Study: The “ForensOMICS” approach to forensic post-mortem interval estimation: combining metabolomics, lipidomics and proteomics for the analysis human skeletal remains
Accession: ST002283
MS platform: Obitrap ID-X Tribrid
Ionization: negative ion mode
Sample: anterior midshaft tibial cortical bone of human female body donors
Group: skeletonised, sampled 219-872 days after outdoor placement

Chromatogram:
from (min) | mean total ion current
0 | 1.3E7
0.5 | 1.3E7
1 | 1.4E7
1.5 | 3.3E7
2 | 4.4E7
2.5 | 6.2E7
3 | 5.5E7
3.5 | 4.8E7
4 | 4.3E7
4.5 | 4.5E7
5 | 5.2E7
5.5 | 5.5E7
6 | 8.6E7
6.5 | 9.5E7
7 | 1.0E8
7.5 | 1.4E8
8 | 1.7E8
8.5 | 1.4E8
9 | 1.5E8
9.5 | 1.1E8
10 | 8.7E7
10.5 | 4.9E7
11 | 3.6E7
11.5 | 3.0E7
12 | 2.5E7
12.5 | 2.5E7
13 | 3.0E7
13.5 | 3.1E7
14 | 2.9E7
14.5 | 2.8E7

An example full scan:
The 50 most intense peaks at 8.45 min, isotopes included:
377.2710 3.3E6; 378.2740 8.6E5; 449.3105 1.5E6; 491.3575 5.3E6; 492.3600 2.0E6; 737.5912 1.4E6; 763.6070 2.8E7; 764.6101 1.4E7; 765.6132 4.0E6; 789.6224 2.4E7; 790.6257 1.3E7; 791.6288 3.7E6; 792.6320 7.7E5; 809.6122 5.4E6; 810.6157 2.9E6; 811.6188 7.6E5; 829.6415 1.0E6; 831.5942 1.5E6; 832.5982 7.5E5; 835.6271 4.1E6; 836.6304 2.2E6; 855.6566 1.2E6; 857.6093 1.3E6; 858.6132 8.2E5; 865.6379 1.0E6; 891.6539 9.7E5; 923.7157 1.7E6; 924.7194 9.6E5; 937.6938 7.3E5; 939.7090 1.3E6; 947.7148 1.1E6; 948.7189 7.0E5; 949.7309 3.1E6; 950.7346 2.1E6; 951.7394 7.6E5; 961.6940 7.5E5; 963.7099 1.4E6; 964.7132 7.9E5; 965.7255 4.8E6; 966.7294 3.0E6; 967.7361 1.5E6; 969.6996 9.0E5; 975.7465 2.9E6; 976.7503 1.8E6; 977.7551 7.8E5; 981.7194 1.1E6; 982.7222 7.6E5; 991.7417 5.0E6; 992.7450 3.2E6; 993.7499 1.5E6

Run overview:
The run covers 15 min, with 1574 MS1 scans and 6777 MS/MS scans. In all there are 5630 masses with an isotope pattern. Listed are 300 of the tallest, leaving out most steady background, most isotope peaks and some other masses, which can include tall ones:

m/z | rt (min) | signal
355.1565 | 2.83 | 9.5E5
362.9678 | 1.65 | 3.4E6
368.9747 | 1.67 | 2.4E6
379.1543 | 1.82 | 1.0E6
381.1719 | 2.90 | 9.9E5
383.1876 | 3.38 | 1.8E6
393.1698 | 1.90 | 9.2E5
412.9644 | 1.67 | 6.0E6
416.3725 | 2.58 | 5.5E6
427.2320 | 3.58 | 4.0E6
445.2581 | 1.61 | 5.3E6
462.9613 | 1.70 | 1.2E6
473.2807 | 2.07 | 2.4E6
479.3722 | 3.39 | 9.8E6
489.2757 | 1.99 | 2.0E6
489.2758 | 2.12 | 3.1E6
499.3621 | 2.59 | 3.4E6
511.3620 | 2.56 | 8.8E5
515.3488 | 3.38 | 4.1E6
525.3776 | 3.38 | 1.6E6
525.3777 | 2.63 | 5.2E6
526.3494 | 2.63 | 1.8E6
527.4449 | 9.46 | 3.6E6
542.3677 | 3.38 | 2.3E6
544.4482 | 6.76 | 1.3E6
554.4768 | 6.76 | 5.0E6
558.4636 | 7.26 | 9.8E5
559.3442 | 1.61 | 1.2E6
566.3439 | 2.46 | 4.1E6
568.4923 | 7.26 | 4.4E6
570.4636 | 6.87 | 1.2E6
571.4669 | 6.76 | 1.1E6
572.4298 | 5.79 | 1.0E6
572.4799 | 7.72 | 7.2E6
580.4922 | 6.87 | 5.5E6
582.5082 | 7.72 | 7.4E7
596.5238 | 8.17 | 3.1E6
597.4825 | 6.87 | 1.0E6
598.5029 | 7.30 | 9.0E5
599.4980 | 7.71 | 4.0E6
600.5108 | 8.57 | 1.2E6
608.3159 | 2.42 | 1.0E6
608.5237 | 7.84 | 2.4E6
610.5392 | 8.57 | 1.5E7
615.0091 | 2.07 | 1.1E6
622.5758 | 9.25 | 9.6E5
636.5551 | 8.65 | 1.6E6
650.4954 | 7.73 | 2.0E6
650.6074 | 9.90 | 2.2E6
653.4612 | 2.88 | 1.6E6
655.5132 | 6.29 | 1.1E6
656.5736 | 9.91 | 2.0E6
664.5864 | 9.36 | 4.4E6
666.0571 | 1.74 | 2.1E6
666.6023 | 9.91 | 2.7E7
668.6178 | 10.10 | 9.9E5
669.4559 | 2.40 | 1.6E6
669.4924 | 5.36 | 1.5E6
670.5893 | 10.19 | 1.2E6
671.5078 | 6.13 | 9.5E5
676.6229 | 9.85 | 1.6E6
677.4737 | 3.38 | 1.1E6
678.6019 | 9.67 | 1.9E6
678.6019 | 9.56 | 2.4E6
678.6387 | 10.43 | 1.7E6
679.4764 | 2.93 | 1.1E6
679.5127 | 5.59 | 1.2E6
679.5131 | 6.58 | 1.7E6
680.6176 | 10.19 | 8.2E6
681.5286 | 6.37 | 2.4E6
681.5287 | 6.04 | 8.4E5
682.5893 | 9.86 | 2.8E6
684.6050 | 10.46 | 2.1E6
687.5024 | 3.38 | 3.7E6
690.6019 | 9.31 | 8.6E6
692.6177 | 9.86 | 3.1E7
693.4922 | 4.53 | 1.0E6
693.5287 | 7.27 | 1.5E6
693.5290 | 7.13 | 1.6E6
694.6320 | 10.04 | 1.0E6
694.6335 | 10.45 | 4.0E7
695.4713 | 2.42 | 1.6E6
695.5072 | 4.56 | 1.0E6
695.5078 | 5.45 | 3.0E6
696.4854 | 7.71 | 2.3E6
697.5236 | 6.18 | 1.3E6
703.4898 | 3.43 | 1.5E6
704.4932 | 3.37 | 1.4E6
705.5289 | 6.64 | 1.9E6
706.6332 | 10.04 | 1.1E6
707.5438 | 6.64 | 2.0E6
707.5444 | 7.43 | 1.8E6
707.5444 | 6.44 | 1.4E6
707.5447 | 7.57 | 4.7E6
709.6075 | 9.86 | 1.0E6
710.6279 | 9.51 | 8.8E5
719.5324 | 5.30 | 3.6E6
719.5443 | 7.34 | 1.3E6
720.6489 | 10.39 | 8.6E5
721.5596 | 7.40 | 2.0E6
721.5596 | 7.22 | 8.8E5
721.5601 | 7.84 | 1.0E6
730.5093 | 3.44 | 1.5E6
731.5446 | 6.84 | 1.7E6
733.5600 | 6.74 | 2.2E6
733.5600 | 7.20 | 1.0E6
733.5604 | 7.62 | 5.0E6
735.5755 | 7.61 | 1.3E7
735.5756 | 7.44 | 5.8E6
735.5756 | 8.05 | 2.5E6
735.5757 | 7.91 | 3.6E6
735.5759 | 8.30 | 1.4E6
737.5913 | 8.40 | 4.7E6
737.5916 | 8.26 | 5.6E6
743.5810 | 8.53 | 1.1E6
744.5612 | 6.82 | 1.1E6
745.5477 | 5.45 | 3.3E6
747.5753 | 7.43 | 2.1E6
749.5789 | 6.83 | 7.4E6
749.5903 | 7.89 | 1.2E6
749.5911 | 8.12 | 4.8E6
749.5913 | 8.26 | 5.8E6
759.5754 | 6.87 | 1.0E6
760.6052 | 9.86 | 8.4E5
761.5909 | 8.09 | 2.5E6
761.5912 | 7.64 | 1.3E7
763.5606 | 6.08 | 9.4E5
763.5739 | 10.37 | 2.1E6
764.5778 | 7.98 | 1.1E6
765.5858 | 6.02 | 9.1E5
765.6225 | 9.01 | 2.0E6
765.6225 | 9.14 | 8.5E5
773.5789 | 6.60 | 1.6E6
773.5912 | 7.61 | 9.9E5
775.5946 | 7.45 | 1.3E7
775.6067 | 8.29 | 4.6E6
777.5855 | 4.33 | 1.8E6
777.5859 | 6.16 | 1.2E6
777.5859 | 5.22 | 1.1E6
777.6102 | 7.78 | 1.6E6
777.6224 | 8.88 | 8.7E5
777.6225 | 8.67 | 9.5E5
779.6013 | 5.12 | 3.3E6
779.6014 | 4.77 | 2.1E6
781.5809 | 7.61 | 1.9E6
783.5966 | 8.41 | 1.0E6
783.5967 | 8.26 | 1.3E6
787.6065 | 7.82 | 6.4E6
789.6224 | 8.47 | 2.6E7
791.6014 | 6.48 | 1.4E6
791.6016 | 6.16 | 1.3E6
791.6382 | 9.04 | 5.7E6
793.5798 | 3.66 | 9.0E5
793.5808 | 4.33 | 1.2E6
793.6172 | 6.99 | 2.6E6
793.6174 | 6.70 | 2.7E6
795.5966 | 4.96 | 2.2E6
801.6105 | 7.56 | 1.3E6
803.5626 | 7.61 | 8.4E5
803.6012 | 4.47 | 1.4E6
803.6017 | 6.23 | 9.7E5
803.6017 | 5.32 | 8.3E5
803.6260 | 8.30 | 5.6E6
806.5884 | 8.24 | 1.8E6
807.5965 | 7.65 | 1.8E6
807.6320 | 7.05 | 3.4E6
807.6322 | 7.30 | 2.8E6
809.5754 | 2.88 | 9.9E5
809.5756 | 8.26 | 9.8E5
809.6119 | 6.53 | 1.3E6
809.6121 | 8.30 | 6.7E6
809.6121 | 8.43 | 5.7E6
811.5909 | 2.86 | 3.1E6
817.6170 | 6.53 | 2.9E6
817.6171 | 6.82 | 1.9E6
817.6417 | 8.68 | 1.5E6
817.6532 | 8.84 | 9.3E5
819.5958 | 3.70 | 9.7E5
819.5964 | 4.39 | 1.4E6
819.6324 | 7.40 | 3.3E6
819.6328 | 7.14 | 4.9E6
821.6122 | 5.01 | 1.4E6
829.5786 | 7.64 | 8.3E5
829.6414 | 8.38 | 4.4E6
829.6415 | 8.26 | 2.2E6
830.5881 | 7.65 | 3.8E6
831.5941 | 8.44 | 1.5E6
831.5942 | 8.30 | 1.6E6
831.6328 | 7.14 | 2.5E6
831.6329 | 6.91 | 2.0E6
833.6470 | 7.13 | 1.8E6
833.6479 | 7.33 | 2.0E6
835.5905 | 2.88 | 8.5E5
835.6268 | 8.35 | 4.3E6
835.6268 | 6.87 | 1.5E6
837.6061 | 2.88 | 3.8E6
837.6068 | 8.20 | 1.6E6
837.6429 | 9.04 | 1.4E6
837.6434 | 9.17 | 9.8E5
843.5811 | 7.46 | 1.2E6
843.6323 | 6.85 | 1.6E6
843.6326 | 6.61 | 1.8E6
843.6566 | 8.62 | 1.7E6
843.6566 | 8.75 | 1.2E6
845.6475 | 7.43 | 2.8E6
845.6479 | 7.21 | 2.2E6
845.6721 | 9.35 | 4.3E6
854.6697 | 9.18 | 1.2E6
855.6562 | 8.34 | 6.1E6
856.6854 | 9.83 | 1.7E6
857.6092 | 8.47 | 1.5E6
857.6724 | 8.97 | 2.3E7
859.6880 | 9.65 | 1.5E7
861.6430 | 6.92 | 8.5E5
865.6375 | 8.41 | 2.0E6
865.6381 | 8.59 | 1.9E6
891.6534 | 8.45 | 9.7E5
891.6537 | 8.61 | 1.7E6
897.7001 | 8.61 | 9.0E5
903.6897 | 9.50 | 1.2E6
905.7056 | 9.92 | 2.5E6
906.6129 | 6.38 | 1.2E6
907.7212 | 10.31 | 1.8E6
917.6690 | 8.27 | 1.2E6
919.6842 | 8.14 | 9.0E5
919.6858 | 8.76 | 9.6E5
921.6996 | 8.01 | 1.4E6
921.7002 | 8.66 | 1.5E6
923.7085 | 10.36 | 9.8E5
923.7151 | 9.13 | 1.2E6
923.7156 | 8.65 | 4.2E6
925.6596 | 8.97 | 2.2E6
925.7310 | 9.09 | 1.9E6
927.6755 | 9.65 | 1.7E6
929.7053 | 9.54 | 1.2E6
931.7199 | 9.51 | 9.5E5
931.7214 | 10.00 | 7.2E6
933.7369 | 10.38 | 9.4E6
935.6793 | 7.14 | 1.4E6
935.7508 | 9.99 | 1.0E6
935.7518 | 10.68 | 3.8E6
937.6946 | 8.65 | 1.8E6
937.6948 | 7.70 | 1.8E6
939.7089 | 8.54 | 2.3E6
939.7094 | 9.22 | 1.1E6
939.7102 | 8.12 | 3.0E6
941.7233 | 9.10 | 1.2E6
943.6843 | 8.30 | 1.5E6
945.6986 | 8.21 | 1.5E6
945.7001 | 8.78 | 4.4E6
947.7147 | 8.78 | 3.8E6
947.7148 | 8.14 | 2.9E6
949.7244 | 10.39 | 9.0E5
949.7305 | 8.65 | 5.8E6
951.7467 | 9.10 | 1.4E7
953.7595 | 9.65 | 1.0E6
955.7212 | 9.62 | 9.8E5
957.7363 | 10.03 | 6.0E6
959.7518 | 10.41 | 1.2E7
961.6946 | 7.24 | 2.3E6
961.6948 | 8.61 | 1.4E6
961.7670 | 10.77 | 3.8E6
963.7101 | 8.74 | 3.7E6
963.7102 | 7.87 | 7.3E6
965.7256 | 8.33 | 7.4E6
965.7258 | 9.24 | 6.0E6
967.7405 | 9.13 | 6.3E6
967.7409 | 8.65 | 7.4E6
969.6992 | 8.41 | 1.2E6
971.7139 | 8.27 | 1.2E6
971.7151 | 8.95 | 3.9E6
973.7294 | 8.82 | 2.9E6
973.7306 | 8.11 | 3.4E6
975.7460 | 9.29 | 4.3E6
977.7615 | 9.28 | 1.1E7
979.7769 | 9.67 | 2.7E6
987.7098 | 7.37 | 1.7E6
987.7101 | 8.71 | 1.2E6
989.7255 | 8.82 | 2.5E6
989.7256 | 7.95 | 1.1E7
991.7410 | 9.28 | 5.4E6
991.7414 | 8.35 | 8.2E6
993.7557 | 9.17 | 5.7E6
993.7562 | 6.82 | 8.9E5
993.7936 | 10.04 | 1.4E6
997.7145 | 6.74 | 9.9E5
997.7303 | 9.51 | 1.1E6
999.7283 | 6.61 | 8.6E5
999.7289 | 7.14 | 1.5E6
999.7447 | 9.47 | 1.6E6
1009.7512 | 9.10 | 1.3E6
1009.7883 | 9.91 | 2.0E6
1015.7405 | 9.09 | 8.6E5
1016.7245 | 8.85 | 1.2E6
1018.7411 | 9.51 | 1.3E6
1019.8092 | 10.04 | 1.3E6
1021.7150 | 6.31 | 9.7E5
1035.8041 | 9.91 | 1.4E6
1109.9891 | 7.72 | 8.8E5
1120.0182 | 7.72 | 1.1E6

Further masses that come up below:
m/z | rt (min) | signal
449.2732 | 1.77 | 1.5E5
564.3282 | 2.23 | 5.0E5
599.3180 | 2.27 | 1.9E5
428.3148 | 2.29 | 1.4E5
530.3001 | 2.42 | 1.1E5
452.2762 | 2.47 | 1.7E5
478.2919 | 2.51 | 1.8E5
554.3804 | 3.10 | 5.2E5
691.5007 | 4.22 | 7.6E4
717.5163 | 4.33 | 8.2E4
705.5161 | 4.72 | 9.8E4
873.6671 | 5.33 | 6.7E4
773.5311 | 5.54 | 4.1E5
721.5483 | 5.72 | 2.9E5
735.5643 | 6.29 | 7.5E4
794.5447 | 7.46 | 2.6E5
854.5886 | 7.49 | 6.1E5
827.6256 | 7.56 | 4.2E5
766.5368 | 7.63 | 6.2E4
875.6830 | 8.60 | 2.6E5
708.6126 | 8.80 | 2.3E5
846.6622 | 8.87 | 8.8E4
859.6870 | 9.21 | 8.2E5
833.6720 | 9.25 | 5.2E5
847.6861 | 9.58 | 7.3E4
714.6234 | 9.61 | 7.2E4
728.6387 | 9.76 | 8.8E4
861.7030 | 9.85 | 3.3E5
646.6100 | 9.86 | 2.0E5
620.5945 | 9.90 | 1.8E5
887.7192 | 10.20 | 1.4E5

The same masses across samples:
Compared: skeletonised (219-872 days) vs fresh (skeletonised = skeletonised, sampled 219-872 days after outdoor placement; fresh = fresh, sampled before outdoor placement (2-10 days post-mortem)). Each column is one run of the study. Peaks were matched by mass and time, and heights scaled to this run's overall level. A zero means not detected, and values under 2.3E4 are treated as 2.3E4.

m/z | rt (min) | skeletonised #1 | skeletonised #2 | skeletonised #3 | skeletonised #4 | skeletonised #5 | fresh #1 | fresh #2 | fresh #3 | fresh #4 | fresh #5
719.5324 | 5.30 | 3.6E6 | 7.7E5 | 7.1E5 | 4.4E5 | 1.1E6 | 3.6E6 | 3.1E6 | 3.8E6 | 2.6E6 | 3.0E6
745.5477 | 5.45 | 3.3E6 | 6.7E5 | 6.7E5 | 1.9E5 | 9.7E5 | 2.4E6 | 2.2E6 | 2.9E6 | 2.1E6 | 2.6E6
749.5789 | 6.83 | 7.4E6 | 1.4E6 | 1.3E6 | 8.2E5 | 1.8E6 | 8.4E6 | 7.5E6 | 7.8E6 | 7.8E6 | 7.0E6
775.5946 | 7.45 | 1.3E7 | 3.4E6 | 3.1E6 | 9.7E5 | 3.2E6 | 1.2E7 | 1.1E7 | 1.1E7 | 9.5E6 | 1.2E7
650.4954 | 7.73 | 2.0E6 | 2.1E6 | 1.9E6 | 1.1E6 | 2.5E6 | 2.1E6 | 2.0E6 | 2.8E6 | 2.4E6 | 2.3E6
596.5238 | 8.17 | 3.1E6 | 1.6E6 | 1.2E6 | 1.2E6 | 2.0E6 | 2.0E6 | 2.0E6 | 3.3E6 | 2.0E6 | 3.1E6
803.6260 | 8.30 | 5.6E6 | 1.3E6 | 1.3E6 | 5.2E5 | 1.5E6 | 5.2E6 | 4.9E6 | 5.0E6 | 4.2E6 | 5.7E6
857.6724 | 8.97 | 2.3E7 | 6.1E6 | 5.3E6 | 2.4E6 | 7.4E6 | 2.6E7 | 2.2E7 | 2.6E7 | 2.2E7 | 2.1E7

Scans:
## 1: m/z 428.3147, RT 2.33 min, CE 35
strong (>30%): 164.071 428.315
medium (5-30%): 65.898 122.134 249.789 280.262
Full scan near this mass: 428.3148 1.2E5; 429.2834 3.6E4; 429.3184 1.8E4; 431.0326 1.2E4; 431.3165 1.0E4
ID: Likely the lipid FA 18:1 amide of phenylalanine (C27H43NO3, [M-H]-).
Annotated peaks: 428.315: C27H42NO3- precursor | 280.262: C18H34NO- loss of C9H8O2 | 164.071: C9H10NO2-

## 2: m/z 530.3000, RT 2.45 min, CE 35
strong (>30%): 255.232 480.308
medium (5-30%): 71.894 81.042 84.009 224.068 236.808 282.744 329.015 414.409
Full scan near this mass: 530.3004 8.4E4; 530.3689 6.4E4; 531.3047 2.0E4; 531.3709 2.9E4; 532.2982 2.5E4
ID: Likely the lipid LPC 16:0 (C24H50NO7P, [M+Cl]-).
Annotated peaks: 255.232: C16H31O2- | 84.009: C3H2NO2-

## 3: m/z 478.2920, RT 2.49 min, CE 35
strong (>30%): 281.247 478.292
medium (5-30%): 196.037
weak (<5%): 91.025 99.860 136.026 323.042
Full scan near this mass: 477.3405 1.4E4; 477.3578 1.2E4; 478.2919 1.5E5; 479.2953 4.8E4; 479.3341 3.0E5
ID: Level 3: LPE 18:1 | C23H46NO7P | [M-H]-.
Annotated peaks: 478.292: C23H45NO7P- precursor | 281.247: C18H33O2- loss of C5H12NO5P | 196.037: C5H11NO5P-

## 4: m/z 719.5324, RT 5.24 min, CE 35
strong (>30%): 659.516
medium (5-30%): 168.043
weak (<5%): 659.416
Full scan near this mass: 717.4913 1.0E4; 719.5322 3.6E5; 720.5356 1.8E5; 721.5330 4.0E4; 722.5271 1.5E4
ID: [M+HCOO]- of SM 32:1;O2, C37H75N2O6P (rule-based lipid annotation).

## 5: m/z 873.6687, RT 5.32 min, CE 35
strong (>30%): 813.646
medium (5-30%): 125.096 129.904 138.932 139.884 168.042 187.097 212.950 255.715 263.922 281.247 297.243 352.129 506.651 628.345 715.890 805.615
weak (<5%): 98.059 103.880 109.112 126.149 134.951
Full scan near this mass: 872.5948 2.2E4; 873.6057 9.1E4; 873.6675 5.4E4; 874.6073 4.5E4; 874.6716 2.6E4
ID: Likely the lipid SM 42:2;O3 (C47H93N2O7P, [M+HCOO]-). This scan alone may not settle the call. The spectrum may be mixed.
Annotated peaks: 813.646: C46H90N2O7P- loss of C2H4O2 | 352.129: C17H23NO5P- | 281.247: C18H33O2- | 187.097: C9H15O4- | 168.042: C4H11NO4P- | 125.096: C8H13O-

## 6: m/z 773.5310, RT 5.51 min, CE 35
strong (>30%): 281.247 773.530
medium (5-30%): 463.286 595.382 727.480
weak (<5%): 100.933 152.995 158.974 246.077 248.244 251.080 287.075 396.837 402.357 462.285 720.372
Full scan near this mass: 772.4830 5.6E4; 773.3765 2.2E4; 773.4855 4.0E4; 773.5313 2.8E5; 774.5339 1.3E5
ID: PG 18:1_18:1, C42H79O10P, [M-H]-; phosphatidylglycerol (or its isomer BMP) by its class-specific fragments.
Annotated peaks: 773.530: C42H78O10P- precursor | 281.247: C18H33O2- | 152.995: C3H6O5P-

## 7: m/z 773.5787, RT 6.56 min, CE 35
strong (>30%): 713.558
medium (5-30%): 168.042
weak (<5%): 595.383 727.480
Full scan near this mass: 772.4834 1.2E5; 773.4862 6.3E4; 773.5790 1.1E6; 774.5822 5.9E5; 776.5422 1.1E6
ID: sphingomyelin; SM 36:2;O2; C41H81N2O6P; [M+HCOO]-.
Annotated peaks: 713.558: C40H78N2O6P- loss of C2H4O2 | 168.042: C4H11NO4P-

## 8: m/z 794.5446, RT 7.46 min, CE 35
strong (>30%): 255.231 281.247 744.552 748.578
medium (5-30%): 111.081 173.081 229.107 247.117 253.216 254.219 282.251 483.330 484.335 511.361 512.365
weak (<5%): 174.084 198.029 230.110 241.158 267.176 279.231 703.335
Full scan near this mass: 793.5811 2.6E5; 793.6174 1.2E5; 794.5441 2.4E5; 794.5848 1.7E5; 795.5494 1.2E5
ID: Tentatively the lipid PC 34:1 (C42H82NO8P, [M+Cl]-). The spectrum may be mixed.
Annotated peaks: 281.247: C18H33O2- | 255.231: C16H31O2- | 253.216: C16H29O2- | 229.107: C11H17O5- | 173.081: C8H13O4- | 111.081: C7H11O-

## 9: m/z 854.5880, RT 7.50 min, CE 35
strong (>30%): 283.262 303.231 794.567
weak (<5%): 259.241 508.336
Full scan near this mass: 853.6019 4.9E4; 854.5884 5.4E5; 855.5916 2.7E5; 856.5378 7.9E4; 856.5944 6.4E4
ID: phosphatidylcholine; PC 18:0_20:4; C46H84NO8P; [M+HCOO]-.
Annotated peaks: 794.567: C45H81NO8P- loss of C2H4O2 | 303.231: C20H31O2- | 283.262: C18H35O2-

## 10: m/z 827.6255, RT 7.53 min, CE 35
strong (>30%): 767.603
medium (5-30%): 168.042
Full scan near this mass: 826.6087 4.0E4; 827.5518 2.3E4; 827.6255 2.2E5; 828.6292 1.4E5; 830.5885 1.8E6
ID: Lipid: SM 40:3;O2 (C45H87N2O6P, [M+HCOO]-).
Annotated peaks: 767.603: C44H84N2O6P- loss of C2H4O2 | 168.042: C4H11NO4P-

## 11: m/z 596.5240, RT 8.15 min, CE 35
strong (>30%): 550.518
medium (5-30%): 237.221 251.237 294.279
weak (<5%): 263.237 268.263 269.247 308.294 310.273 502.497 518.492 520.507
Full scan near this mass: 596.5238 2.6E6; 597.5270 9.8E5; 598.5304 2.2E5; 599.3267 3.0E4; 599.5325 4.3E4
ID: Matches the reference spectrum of Cer 35:1;O2: C35H69NO3, ion [M+HCOO]-. Sum composition; the individual chains are not resolved.
Annotated peaks: 550.518: C35H68NO3- loss of CH2O2 | 502.497: C34H64NO- loss of C2H6O4 | 294.279: C19H36NO- | 269.247: C17H33O2- | 268.263: C17H34NO- | 263.237: C18H31O- | 251.237: C17H31O- | 237.221: C16H29O-

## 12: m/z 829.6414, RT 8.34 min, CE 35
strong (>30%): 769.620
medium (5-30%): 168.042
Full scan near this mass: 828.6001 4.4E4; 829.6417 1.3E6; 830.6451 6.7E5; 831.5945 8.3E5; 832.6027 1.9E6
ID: Lipid SM 40:2;O2 (C45H89N2O6P, [M+HCOO]-); chains and positions are not fixed.
Annotated peaks: 769.620: C44H86N2O6P- loss of C2H4O2 | 168.042: C4H11NO4P-

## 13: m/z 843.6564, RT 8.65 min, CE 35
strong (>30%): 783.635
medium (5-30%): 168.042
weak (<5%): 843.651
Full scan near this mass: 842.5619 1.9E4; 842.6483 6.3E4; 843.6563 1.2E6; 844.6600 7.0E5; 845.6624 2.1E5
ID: Lipid SM 41:2;O2 (C46H91N2O6P, [M+HCOO]-); chains and positions are not fixed.
Annotated peaks: 843.651: C47H92N2O8P- precursor | 783.635: C45H88N2O6P- loss of C2H4O2 | 168.042: C4H11NO4P-

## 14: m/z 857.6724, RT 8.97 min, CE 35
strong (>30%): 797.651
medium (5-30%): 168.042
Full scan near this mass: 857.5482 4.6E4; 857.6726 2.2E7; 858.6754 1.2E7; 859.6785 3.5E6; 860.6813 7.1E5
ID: Lipid SM 42:2;O2 (C47H93N2O6P, [M+HCOO]-); chains and positions are not fixed.
Annotated peaks: 797.651: C46H90N2O6P- loss of C2H4O2 | 168.042: C4H11NO4P-

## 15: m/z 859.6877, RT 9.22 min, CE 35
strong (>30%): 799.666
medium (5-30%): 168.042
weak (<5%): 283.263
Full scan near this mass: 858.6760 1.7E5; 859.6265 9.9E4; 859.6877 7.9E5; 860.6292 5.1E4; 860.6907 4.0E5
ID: Fragments are those of a sphingomyelin. Mass fits SM 42:1;O2, C47H95N2O6P, as [M+HCOO]-. Sum composition; the individual chains are not resolved.
Annotated peaks: 799.666: C46H92N2O6P- loss of C2H4O2 | 168.042: C4H11NO4P-

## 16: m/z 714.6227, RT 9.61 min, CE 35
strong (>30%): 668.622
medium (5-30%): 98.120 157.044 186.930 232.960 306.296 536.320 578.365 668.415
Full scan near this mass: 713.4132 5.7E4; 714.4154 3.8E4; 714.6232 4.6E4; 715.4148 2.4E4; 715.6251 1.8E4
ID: Tentatively the lipid Cer 41:0;O4 (C41H83NO5, [M+HCOO]-).
Annotated peaks: 668.622: C41H82NO5- loss of CH2O2

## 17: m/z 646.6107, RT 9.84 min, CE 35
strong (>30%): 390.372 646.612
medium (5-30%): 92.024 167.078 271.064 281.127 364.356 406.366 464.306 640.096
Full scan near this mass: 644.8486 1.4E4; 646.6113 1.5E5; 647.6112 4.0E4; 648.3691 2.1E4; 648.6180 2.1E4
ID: Likely the lipid Cer 42:2;O2 (C42H81NO3, [M-H]-).
Annotated peaks: 646.612: C42H80NO3- precursor | 406.366: C26H48NO2- | 390.372: C26H48NO- | 364.356: C24H46NO-

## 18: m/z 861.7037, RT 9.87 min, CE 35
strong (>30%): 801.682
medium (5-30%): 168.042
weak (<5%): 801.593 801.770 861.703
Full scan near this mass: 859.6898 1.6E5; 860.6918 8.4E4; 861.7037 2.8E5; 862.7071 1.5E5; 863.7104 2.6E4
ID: sphingomyelin; SM 42:0;O2; C47H97N2O6P; [M+HCOO]-.
Annotated peaks: 861.703: C48H98N2O8P- precursor | 801.682: C46H94N2O6P- loss of C2H4O2 | 168.042: C4H11NO4P-

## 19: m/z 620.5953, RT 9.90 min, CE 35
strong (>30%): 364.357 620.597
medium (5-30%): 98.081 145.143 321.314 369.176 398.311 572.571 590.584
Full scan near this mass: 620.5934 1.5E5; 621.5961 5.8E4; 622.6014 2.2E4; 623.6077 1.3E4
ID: Likely the lipid Cer 40:1;O2 (C40H79NO3, [M-H]-).
Annotated peaks: 620.597: C40H78NO3- precursor | 590.584: C39H76NO2- loss of CH2O | 572.571: C39H74NO- loss of CH4O2 | 364.357: C24H46NO- | 321.314: C22H41O-

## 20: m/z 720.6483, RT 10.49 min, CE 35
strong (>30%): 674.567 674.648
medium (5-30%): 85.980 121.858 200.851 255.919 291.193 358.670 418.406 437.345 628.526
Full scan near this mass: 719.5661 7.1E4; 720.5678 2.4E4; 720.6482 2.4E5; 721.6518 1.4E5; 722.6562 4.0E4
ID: Lipid Cer 44:2;O2 (C44H85NO3, [M+HCOO]-); chains and positions are not fixed.
Annotated peaks: 674.648: C44H84NO3- loss of CH2O2 | 418.406: C28H52NO- | 291.193: C18H27O3-

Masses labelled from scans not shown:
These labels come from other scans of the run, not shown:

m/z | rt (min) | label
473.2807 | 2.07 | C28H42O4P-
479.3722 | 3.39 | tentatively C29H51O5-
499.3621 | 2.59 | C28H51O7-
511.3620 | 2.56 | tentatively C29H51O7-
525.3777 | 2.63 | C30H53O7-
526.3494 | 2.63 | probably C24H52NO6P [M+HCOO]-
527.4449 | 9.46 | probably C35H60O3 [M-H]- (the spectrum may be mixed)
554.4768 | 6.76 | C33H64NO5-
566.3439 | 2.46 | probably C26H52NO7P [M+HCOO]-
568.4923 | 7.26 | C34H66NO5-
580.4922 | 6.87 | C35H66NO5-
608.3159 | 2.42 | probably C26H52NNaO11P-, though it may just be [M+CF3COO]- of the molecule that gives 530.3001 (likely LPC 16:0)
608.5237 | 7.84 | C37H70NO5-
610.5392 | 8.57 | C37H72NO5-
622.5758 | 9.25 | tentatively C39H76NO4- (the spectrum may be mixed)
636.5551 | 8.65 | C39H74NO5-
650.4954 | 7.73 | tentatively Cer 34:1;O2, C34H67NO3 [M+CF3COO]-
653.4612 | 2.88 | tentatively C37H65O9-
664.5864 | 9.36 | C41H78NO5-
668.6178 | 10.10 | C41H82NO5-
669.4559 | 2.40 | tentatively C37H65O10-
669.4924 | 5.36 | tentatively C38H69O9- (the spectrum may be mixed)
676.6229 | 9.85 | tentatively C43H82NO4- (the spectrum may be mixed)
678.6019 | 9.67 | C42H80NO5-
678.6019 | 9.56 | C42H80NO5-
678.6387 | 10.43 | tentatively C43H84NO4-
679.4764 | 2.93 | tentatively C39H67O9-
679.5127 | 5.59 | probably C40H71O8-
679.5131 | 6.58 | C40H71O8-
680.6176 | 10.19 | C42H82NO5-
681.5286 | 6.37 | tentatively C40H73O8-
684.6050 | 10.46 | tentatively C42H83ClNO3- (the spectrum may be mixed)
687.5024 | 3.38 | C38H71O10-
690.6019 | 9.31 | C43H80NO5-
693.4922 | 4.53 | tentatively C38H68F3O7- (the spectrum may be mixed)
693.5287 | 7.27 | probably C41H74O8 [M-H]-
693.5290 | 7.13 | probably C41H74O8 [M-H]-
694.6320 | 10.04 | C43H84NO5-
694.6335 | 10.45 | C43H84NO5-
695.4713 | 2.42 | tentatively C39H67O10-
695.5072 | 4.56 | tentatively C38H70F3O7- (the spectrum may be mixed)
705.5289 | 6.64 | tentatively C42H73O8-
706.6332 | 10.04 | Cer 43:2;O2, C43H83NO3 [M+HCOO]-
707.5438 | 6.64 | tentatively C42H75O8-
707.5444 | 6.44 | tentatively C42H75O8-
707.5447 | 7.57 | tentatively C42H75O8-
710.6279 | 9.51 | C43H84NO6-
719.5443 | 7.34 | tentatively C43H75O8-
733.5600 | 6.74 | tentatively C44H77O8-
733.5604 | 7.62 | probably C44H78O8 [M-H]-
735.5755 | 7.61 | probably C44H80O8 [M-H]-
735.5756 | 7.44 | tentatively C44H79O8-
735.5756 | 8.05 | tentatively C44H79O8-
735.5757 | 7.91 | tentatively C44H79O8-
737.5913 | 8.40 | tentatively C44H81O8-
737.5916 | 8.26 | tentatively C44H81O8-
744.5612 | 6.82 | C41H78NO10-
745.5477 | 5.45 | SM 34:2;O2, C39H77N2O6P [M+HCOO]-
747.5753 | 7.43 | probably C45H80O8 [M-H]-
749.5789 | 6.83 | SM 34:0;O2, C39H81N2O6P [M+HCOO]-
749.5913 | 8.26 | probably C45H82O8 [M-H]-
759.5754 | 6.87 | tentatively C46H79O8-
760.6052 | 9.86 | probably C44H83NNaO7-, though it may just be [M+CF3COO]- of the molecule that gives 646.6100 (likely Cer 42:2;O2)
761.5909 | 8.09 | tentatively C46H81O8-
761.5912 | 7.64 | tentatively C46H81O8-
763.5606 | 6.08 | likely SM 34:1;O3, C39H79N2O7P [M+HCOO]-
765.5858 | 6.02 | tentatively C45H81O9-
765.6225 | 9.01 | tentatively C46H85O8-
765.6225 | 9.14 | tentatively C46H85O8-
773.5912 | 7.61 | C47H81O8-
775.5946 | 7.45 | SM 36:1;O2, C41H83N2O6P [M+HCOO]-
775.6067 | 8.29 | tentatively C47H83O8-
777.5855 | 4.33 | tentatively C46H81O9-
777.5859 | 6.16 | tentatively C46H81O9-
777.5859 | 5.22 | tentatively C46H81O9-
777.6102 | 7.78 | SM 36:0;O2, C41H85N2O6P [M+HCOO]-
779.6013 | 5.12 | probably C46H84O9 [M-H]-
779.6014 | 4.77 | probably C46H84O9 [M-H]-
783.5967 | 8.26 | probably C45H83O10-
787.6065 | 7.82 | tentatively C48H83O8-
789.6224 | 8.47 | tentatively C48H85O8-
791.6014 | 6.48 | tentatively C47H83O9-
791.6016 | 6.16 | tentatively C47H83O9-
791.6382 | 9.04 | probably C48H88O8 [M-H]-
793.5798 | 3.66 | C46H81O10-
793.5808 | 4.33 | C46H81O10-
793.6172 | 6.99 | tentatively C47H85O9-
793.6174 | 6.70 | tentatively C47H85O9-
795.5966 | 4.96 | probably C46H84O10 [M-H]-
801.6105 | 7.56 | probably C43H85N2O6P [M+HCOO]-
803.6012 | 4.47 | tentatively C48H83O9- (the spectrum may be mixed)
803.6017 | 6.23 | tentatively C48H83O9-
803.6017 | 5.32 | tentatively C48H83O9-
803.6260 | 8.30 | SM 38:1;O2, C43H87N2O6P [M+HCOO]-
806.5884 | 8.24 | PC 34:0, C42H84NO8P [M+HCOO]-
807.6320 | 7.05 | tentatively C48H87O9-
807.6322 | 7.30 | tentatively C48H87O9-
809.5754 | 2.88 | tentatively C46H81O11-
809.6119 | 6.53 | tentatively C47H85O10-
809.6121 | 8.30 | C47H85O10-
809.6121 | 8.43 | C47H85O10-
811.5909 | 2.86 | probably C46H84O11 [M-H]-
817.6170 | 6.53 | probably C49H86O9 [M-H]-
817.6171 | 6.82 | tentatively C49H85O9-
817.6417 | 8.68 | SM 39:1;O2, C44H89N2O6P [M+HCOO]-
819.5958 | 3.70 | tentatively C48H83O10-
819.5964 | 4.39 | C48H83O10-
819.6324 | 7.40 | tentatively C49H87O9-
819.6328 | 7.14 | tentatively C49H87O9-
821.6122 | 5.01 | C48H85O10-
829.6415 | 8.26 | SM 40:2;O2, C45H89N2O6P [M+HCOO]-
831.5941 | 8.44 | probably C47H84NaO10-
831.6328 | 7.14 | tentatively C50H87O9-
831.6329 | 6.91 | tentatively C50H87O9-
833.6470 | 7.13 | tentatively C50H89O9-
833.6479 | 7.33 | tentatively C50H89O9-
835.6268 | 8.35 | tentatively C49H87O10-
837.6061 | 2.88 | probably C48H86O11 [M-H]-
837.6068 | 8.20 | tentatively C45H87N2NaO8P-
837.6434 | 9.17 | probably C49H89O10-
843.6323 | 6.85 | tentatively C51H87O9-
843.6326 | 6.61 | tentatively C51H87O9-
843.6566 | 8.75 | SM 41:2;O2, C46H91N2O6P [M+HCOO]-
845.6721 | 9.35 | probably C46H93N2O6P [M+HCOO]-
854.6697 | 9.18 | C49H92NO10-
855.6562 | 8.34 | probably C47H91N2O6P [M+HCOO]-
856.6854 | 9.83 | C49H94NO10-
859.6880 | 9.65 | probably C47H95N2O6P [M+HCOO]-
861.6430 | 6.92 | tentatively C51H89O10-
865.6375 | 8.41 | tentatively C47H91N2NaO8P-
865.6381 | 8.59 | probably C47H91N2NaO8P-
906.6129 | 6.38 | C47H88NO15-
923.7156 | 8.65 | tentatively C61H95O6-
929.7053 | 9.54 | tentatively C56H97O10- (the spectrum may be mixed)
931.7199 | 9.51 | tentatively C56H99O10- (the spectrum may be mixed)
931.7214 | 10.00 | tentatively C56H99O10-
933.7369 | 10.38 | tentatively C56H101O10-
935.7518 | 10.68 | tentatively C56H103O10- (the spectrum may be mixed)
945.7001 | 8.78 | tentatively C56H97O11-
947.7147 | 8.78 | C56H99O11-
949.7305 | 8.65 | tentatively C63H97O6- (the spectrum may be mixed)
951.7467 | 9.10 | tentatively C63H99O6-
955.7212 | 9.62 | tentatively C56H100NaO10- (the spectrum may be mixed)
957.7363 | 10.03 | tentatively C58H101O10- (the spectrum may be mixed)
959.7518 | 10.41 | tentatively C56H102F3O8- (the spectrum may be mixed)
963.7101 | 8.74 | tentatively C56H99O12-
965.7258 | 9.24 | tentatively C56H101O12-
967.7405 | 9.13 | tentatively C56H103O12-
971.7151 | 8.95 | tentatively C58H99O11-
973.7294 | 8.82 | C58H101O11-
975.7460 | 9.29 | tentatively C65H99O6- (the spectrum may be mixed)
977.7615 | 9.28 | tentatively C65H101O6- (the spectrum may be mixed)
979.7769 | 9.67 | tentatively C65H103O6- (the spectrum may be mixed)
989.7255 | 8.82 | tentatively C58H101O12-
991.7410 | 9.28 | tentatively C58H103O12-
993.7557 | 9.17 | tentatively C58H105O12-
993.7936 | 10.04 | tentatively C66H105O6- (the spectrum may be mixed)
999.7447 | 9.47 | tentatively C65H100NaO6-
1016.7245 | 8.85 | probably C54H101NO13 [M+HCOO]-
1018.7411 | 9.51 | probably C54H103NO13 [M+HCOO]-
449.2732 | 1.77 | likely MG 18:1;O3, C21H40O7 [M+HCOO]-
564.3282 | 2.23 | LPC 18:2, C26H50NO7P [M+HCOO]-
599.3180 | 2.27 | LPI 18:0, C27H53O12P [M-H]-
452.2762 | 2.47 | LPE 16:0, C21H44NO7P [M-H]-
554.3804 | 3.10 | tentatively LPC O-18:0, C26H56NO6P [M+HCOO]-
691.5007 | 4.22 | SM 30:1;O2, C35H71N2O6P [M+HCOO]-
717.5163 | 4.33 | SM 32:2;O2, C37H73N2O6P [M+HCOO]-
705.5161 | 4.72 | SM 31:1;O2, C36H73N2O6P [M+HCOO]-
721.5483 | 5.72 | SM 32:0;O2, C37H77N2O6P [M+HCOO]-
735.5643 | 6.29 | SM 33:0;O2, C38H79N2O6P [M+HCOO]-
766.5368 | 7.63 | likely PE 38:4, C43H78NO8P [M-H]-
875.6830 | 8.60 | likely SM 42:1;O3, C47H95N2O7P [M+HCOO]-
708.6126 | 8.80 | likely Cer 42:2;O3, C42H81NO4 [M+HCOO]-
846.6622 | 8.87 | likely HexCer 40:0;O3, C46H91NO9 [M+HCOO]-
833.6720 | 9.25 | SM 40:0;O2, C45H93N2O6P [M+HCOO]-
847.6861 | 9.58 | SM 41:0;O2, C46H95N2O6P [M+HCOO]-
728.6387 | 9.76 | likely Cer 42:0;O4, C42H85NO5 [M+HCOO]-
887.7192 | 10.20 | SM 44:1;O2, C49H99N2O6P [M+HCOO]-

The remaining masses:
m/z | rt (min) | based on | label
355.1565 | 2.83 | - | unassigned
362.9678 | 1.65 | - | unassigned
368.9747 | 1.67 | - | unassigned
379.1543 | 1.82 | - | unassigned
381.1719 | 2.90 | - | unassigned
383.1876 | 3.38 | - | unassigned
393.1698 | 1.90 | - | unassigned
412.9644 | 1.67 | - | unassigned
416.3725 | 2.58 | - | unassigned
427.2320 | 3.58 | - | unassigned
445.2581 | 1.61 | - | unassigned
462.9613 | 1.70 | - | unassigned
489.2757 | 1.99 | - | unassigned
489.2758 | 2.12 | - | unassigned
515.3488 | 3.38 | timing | probably [M+Cl]- of the molecule that gives 479.3722 (tentatively C29H52O5)
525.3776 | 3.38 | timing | probably [M+HCOO]- of the molecule that gives 479.3722 (tentatively C29H52O5)
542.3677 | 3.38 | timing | probably [M+NO3]- of the molecule that gives 479.3722 (tentatively C29H52O5)
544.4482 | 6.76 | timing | probably [M+Cl]- of the molecule that gives 554.4768 (C32H63NO3)
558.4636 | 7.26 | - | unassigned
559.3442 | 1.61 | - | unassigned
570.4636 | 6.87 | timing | probably [M+Cl]- of the molecule that gives 580.4922 (C34H65NO3)
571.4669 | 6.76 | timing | probably [M+NO3]- of the molecule that gives 554.4768 (C32H63NO3)
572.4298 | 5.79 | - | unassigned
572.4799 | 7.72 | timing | probably [M+Cl]- of the molecule that gives 650.4954 (tentatively Cer 34:1;O2)
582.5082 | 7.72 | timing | probably [M+HCOO]- of the molecule that gives 650.4954 (tentatively Cer 34:1;O2)
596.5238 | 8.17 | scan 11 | putatively Cer 35:1;O2, C35H69NO3 [M+HCOO]-
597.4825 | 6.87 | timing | probably [M+NO3]- of the molecule that gives 580.4922 (C34H65NO3)
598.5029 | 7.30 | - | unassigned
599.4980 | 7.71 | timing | probably [M+NO3]- of the molecule that gives 650.4954 (tentatively Cer 34:1;O2)
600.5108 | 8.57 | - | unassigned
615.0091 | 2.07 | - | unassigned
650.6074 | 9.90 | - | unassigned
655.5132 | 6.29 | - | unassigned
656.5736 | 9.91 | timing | probably [M+Cl]- of the molecule that gives 620.5945 (likely Cer 40:1;O2)
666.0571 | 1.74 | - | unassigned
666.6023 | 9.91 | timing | probably [M+HCOO]- of the molecule that gives 620.5945 (likely Cer 40:1;O2)
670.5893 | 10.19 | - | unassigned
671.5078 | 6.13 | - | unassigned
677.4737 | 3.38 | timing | probably [M+Cl]- of the molecule that gives 687.5024 (C37H70O8)
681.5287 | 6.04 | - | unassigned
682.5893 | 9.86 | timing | probably [M+Cl]- of the molecule that gives 646.6100 (likely Cer 42:2;O2)
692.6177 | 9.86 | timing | probably [M+HCOO]- of the molecule that gives 646.6100 (likely Cer 42:2;O2)
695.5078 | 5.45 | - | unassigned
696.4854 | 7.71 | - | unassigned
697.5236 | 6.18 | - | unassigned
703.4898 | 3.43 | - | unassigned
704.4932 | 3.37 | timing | probably [M+NO3]- of the molecule that gives 687.5024 (C37H70O8)
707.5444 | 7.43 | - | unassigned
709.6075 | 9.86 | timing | probably [M+NO3]- of the molecule that gives 646.6100 (likely Cer 42:2;O2)
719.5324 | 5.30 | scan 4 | SM 32:1;O2, C37H75N2O6P [M+HCOO]-
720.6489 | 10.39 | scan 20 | Cer 44:2;O2, C44H85NO3 [M+HCOO]-
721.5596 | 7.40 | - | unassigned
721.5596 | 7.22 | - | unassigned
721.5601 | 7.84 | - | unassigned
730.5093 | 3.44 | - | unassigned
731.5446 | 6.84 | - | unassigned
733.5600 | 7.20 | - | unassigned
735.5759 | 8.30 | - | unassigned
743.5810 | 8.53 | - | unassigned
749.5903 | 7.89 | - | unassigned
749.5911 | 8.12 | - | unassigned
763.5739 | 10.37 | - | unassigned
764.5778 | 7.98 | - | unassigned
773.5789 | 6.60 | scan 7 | SM 36:2;O2, C41H81N2O6P [M+HCOO]-
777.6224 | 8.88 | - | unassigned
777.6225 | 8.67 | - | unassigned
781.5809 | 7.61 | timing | probably [M+HCOO]- of the molecule that gives 735.5755 (C44H80O8)
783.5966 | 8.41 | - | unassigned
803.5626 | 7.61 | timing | probably [M-H+HCOONa]- of the molecule that gives 735.5755 (C44H80O8)
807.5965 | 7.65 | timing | probably [M+HCOO]- of the molecule that gives 761.5912 (tentatively C46H82O8)
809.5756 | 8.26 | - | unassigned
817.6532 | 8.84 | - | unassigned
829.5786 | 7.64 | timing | probably [M-H+HCOONa]- of the molecule that gives 761.5912 (tentatively C46H82O8)
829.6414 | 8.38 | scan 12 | SM 40:2;O2, C45H89N2O6P [M+HCOO]-
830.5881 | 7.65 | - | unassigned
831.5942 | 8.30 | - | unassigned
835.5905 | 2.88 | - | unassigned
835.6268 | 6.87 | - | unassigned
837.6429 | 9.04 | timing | probably [M+HCOO]- of the molecule that gives 791.6382 (C48H88O8)
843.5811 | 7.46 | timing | probably [M+HCOO+HCOONa]- of the molecule that gives 775.5946 (SM 36:1;O2)
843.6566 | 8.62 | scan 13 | SM 41:2;O2, C46H91N2O6P [M+HCOO]-
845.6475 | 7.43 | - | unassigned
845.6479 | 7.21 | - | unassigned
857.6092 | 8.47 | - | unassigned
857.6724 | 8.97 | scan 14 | SM 42:2;O2, C47H93N2O6P [M+HCOO]-
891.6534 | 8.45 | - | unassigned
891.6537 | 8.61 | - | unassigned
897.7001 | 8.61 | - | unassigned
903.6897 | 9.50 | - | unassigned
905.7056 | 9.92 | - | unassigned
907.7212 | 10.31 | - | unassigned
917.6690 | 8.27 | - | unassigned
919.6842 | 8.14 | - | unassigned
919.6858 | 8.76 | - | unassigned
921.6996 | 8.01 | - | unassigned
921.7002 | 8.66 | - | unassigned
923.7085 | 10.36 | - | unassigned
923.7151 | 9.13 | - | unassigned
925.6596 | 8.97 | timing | probably [M+HCOO+HCOONa]- of the molecule that gives 857.6724 (SM 42:2;O2)
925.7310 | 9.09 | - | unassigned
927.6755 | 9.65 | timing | probably [M+HCOO+HCOONa]- of the molecule that gives 859.6880 (C47H95N2O6P)
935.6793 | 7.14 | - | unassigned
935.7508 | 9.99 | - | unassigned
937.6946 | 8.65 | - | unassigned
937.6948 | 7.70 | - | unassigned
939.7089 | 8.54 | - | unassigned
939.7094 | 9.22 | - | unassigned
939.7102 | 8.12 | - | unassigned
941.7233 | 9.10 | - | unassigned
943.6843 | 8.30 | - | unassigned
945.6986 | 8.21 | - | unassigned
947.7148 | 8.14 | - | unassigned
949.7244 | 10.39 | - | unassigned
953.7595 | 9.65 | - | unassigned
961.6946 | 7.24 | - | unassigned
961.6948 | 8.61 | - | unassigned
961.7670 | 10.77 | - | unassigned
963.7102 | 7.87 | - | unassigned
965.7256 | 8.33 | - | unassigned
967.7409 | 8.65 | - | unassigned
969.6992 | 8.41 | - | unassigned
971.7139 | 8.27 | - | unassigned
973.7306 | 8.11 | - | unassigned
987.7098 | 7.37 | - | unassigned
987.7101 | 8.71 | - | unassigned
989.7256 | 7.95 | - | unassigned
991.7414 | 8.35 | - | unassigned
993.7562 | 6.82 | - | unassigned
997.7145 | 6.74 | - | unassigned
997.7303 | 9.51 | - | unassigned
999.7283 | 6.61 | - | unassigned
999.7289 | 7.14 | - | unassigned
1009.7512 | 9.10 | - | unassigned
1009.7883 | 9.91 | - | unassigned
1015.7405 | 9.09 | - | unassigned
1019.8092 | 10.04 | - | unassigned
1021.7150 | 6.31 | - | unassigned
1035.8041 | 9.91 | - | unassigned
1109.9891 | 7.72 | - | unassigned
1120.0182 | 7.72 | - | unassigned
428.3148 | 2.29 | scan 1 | likely FA 18:1 amide of phenylalanine, C27H43NO3 [M-H]-
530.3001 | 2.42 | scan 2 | likely LPC 16:0, C24H50NO7P [M+Cl]-
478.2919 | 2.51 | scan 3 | LPE 18:1, C23H46NO7P [M-H]-
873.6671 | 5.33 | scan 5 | likely SM 42:2;O3, C47H93N2O7P [M+HCOO]- (the spectrum may be mixed)
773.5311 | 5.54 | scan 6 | PG 18:1_18:1 or its isomer BMP, C42H79O10P [M-H]-
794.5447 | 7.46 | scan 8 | tentatively PC 34:1, C42H82NO8P [M+Cl]- (the spectrum may be mixed)
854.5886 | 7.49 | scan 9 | PC 18:0_20:4, C46H84NO8P [M+HCOO]-
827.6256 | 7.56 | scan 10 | SM 40:3;O2, C45H87N2O6P [M+HCOO]-
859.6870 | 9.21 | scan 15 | SM 42:1;O2, C47H95N2O6P [M+HCOO]-
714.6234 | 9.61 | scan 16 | tentatively Cer 41:0;O4, C41H83NO5 [M+HCOO]-
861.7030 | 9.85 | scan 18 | SM 42:0;O2, C47H97N2O6P [M+HCOO]-
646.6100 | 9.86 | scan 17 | likely Cer 42:2;O2, C42H81NO3 [M-H]-
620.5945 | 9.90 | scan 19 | likely Cer 40:1;O2, C40H79NO3 [M-H]-

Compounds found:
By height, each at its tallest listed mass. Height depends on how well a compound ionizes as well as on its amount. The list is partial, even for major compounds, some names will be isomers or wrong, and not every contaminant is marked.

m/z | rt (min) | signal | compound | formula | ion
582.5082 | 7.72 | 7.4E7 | tentatively Cer 34:1;O2 | C34H67NO3 | probably [M+HCOO]-
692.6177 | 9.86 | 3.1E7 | likely Cer 42:2;O2 | C42H81NO3 | probably [M+HCOO]-
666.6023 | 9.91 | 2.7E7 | likely Cer 40:1;O2 | C40H79NO3 | probably [M+HCOO]-
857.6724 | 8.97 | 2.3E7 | SM 42:2;O2 | C47H93N2O6P | [M+HCOO]-
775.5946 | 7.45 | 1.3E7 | SM 36:1;O2 | C41H83N2O6P | [M+HCOO]-
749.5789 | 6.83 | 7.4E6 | SM 34:0;O2 | C39H81N2O6P | [M+HCOO]-
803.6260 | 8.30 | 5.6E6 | SM 38:1;O2 | C43H87N2O6P | [M+HCOO]-
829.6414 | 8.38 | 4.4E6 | SM 40:2;O2 | C45H89N2O6P | [M+HCOO]-
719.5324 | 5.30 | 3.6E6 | SM 32:1;O2 | C37H75N2O6P | [M+HCOO]-
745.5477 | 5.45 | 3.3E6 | SM 34:2;O2 | C39H77N2O6P | [M+HCOO]-
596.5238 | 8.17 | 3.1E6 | putatively Cer 35:1;O2 | C35H69NO3 | [M+HCOO]-
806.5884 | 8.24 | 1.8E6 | PC 34:0 | C42H84NO8P | [M+HCOO]-
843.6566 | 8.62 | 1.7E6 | SM 41:2;O2 | C46H91N2O6P | [M+HCOO]-
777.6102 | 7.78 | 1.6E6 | SM 36:0;O2 | C41H85N2O6P | [M+HCOO]-
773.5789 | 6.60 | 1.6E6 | SM 36:2;O2 | C41H81N2O6P | [M+HCOO]-
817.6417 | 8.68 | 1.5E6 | SM 39:1;O2 | C44H89N2O6P | [M+HCOO]-
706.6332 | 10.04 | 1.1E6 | Cer 43:2;O2 | C43H83NO3 | [M+HCOO]-
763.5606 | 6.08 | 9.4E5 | likely SM 34:1;O3 | C39H79N2O7P | [M+HCOO]-
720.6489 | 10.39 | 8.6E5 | Cer 44:2;O2 | C44H85NO3 | [M+HCOO]-
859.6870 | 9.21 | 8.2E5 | SM 42:1;O2 | C47H95N2O6P | [M+HCOO]-
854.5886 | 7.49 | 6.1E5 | PC 18:0_20:4 | C46H84NO8P | [M+HCOO]-
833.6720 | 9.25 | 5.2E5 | SM 40:0;O2 | C45H93N2O6P | [M+HCOO]-
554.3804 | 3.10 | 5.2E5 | tentatively LPC O-18:0 | C26H56NO6P | [M+HCOO]-
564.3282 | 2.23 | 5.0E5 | LPC 18:2 | C26H50NO7P | [M+HCOO]-
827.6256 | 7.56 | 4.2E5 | SM 40:3;O2 | C45H87N2O6P | [M+HCOO]-
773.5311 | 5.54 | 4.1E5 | PG 18:1_18:1 or its isomer BMP | C42H79O10P | [M-H]-
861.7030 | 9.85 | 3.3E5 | SM 42:0;O2 | C47H97N2O6P | [M+HCOO]-
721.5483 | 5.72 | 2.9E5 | SM 32:0;O2 | C37H77N2O6P | [M+HCOO]-
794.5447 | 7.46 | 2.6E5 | tentatively PC 34:1 (the spectrum may be mixed) | C42H82NO8P | [M+Cl]-
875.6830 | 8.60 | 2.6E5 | likely SM 42:1;O3 | C47H95N2O7P | [M+HCOO]-
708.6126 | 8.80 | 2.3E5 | likely Cer 42:2;O3 | C42H81NO4 | [M+HCOO]-
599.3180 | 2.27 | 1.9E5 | LPI 18:0 | C27H53O12P | [M-H]-
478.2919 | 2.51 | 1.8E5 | LPE 18:1 | C23H46NO7P | [M-H]-
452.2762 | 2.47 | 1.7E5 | LPE 16:0 | C21H44NO7P | [M-H]-
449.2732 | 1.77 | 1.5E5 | likely MG 18:1;O3 | C21H40O7 | [M+HCOO]-
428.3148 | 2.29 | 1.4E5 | likely FA 18:1 amide of phenylalanine | C27H43NO3 | [M-H]-
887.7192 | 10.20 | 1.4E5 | SM 44:1;O2 | C49H99N2O6P | [M+HCOO]-
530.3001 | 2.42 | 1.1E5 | likely LPC 16:0 | C24H50NO7P | [M+Cl]-
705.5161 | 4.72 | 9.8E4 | SM 31:1;O2 | C36H73N2O6P | [M+HCOO]-
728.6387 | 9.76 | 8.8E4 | likely Cer 42:0;O4 | C42H85NO5 | [M+HCOO]-
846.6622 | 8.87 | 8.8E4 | likely HexCer 40:0;O3 | C46H91NO9 | [M+HCOO]-
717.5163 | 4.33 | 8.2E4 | SM 32:2;O2 | C37H73N2O6P | [M+HCOO]-
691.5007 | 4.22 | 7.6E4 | SM 30:1;O2 | C35H71N2O6P | [M+HCOO]-
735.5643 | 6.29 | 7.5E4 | SM 33:0;O2 | C38H79N2O6P | [M+HCOO]-
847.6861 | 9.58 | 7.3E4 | SM 41:0;O2 | C46H95N2O6P | [M+HCOO]-
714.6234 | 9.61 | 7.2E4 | tentatively Cer 41:0;O4 | C41H83NO5 | [M+HCOO]-
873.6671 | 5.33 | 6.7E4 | likely SM 42:2;O3 (the spectrum may be mixed) | C47H93N2O7P | [M+HCOO]-
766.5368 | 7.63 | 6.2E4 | likely PE 38:4 | C43H78NO8P | [M-H]-

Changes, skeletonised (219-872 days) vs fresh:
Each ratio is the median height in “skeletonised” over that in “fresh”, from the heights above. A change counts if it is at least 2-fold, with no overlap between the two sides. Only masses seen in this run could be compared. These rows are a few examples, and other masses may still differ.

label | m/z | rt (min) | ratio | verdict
tentatively Cer 34:1;O2, C34H67NO3 [M+CF3COO]- | 650.4954 | 7.73 | 0.87 | not clearly different
putatively Cer 35:1;O2, C35H69NO3 [M+HCOO]- | 596.5238 | 8.17 | 0.8 | not clearly different
SM 36:1;O2, C41H83N2O6P [M+HCOO]- | 775.5946 | 7.45 | 0.29 | not clearly different
SM 34:2;O2, C39H77N2O6P [M+HCOO]- | 745.5477 | 5.45 | 0.28 | not clearly different
SM 42:2;O2, C47H93N2O6P [M+HCOO]- | 857.6724 | 8.97 | 0.28 | not clearly different
SM 38:1;O2, C43H87N2O6P [M+HCOO]- | 803.6260 | 8.30 | 0.26 | not clearly different
SM 32:1;O2, C37H75N2O6P [M+HCOO]- | 719.5324 | 5.30 | 0.248 | not clearly different
SM 34:0;O2, C39H81N2O6P [M+HCOO]- | 749.5789 | 6.83 | 0.18 | not clearly different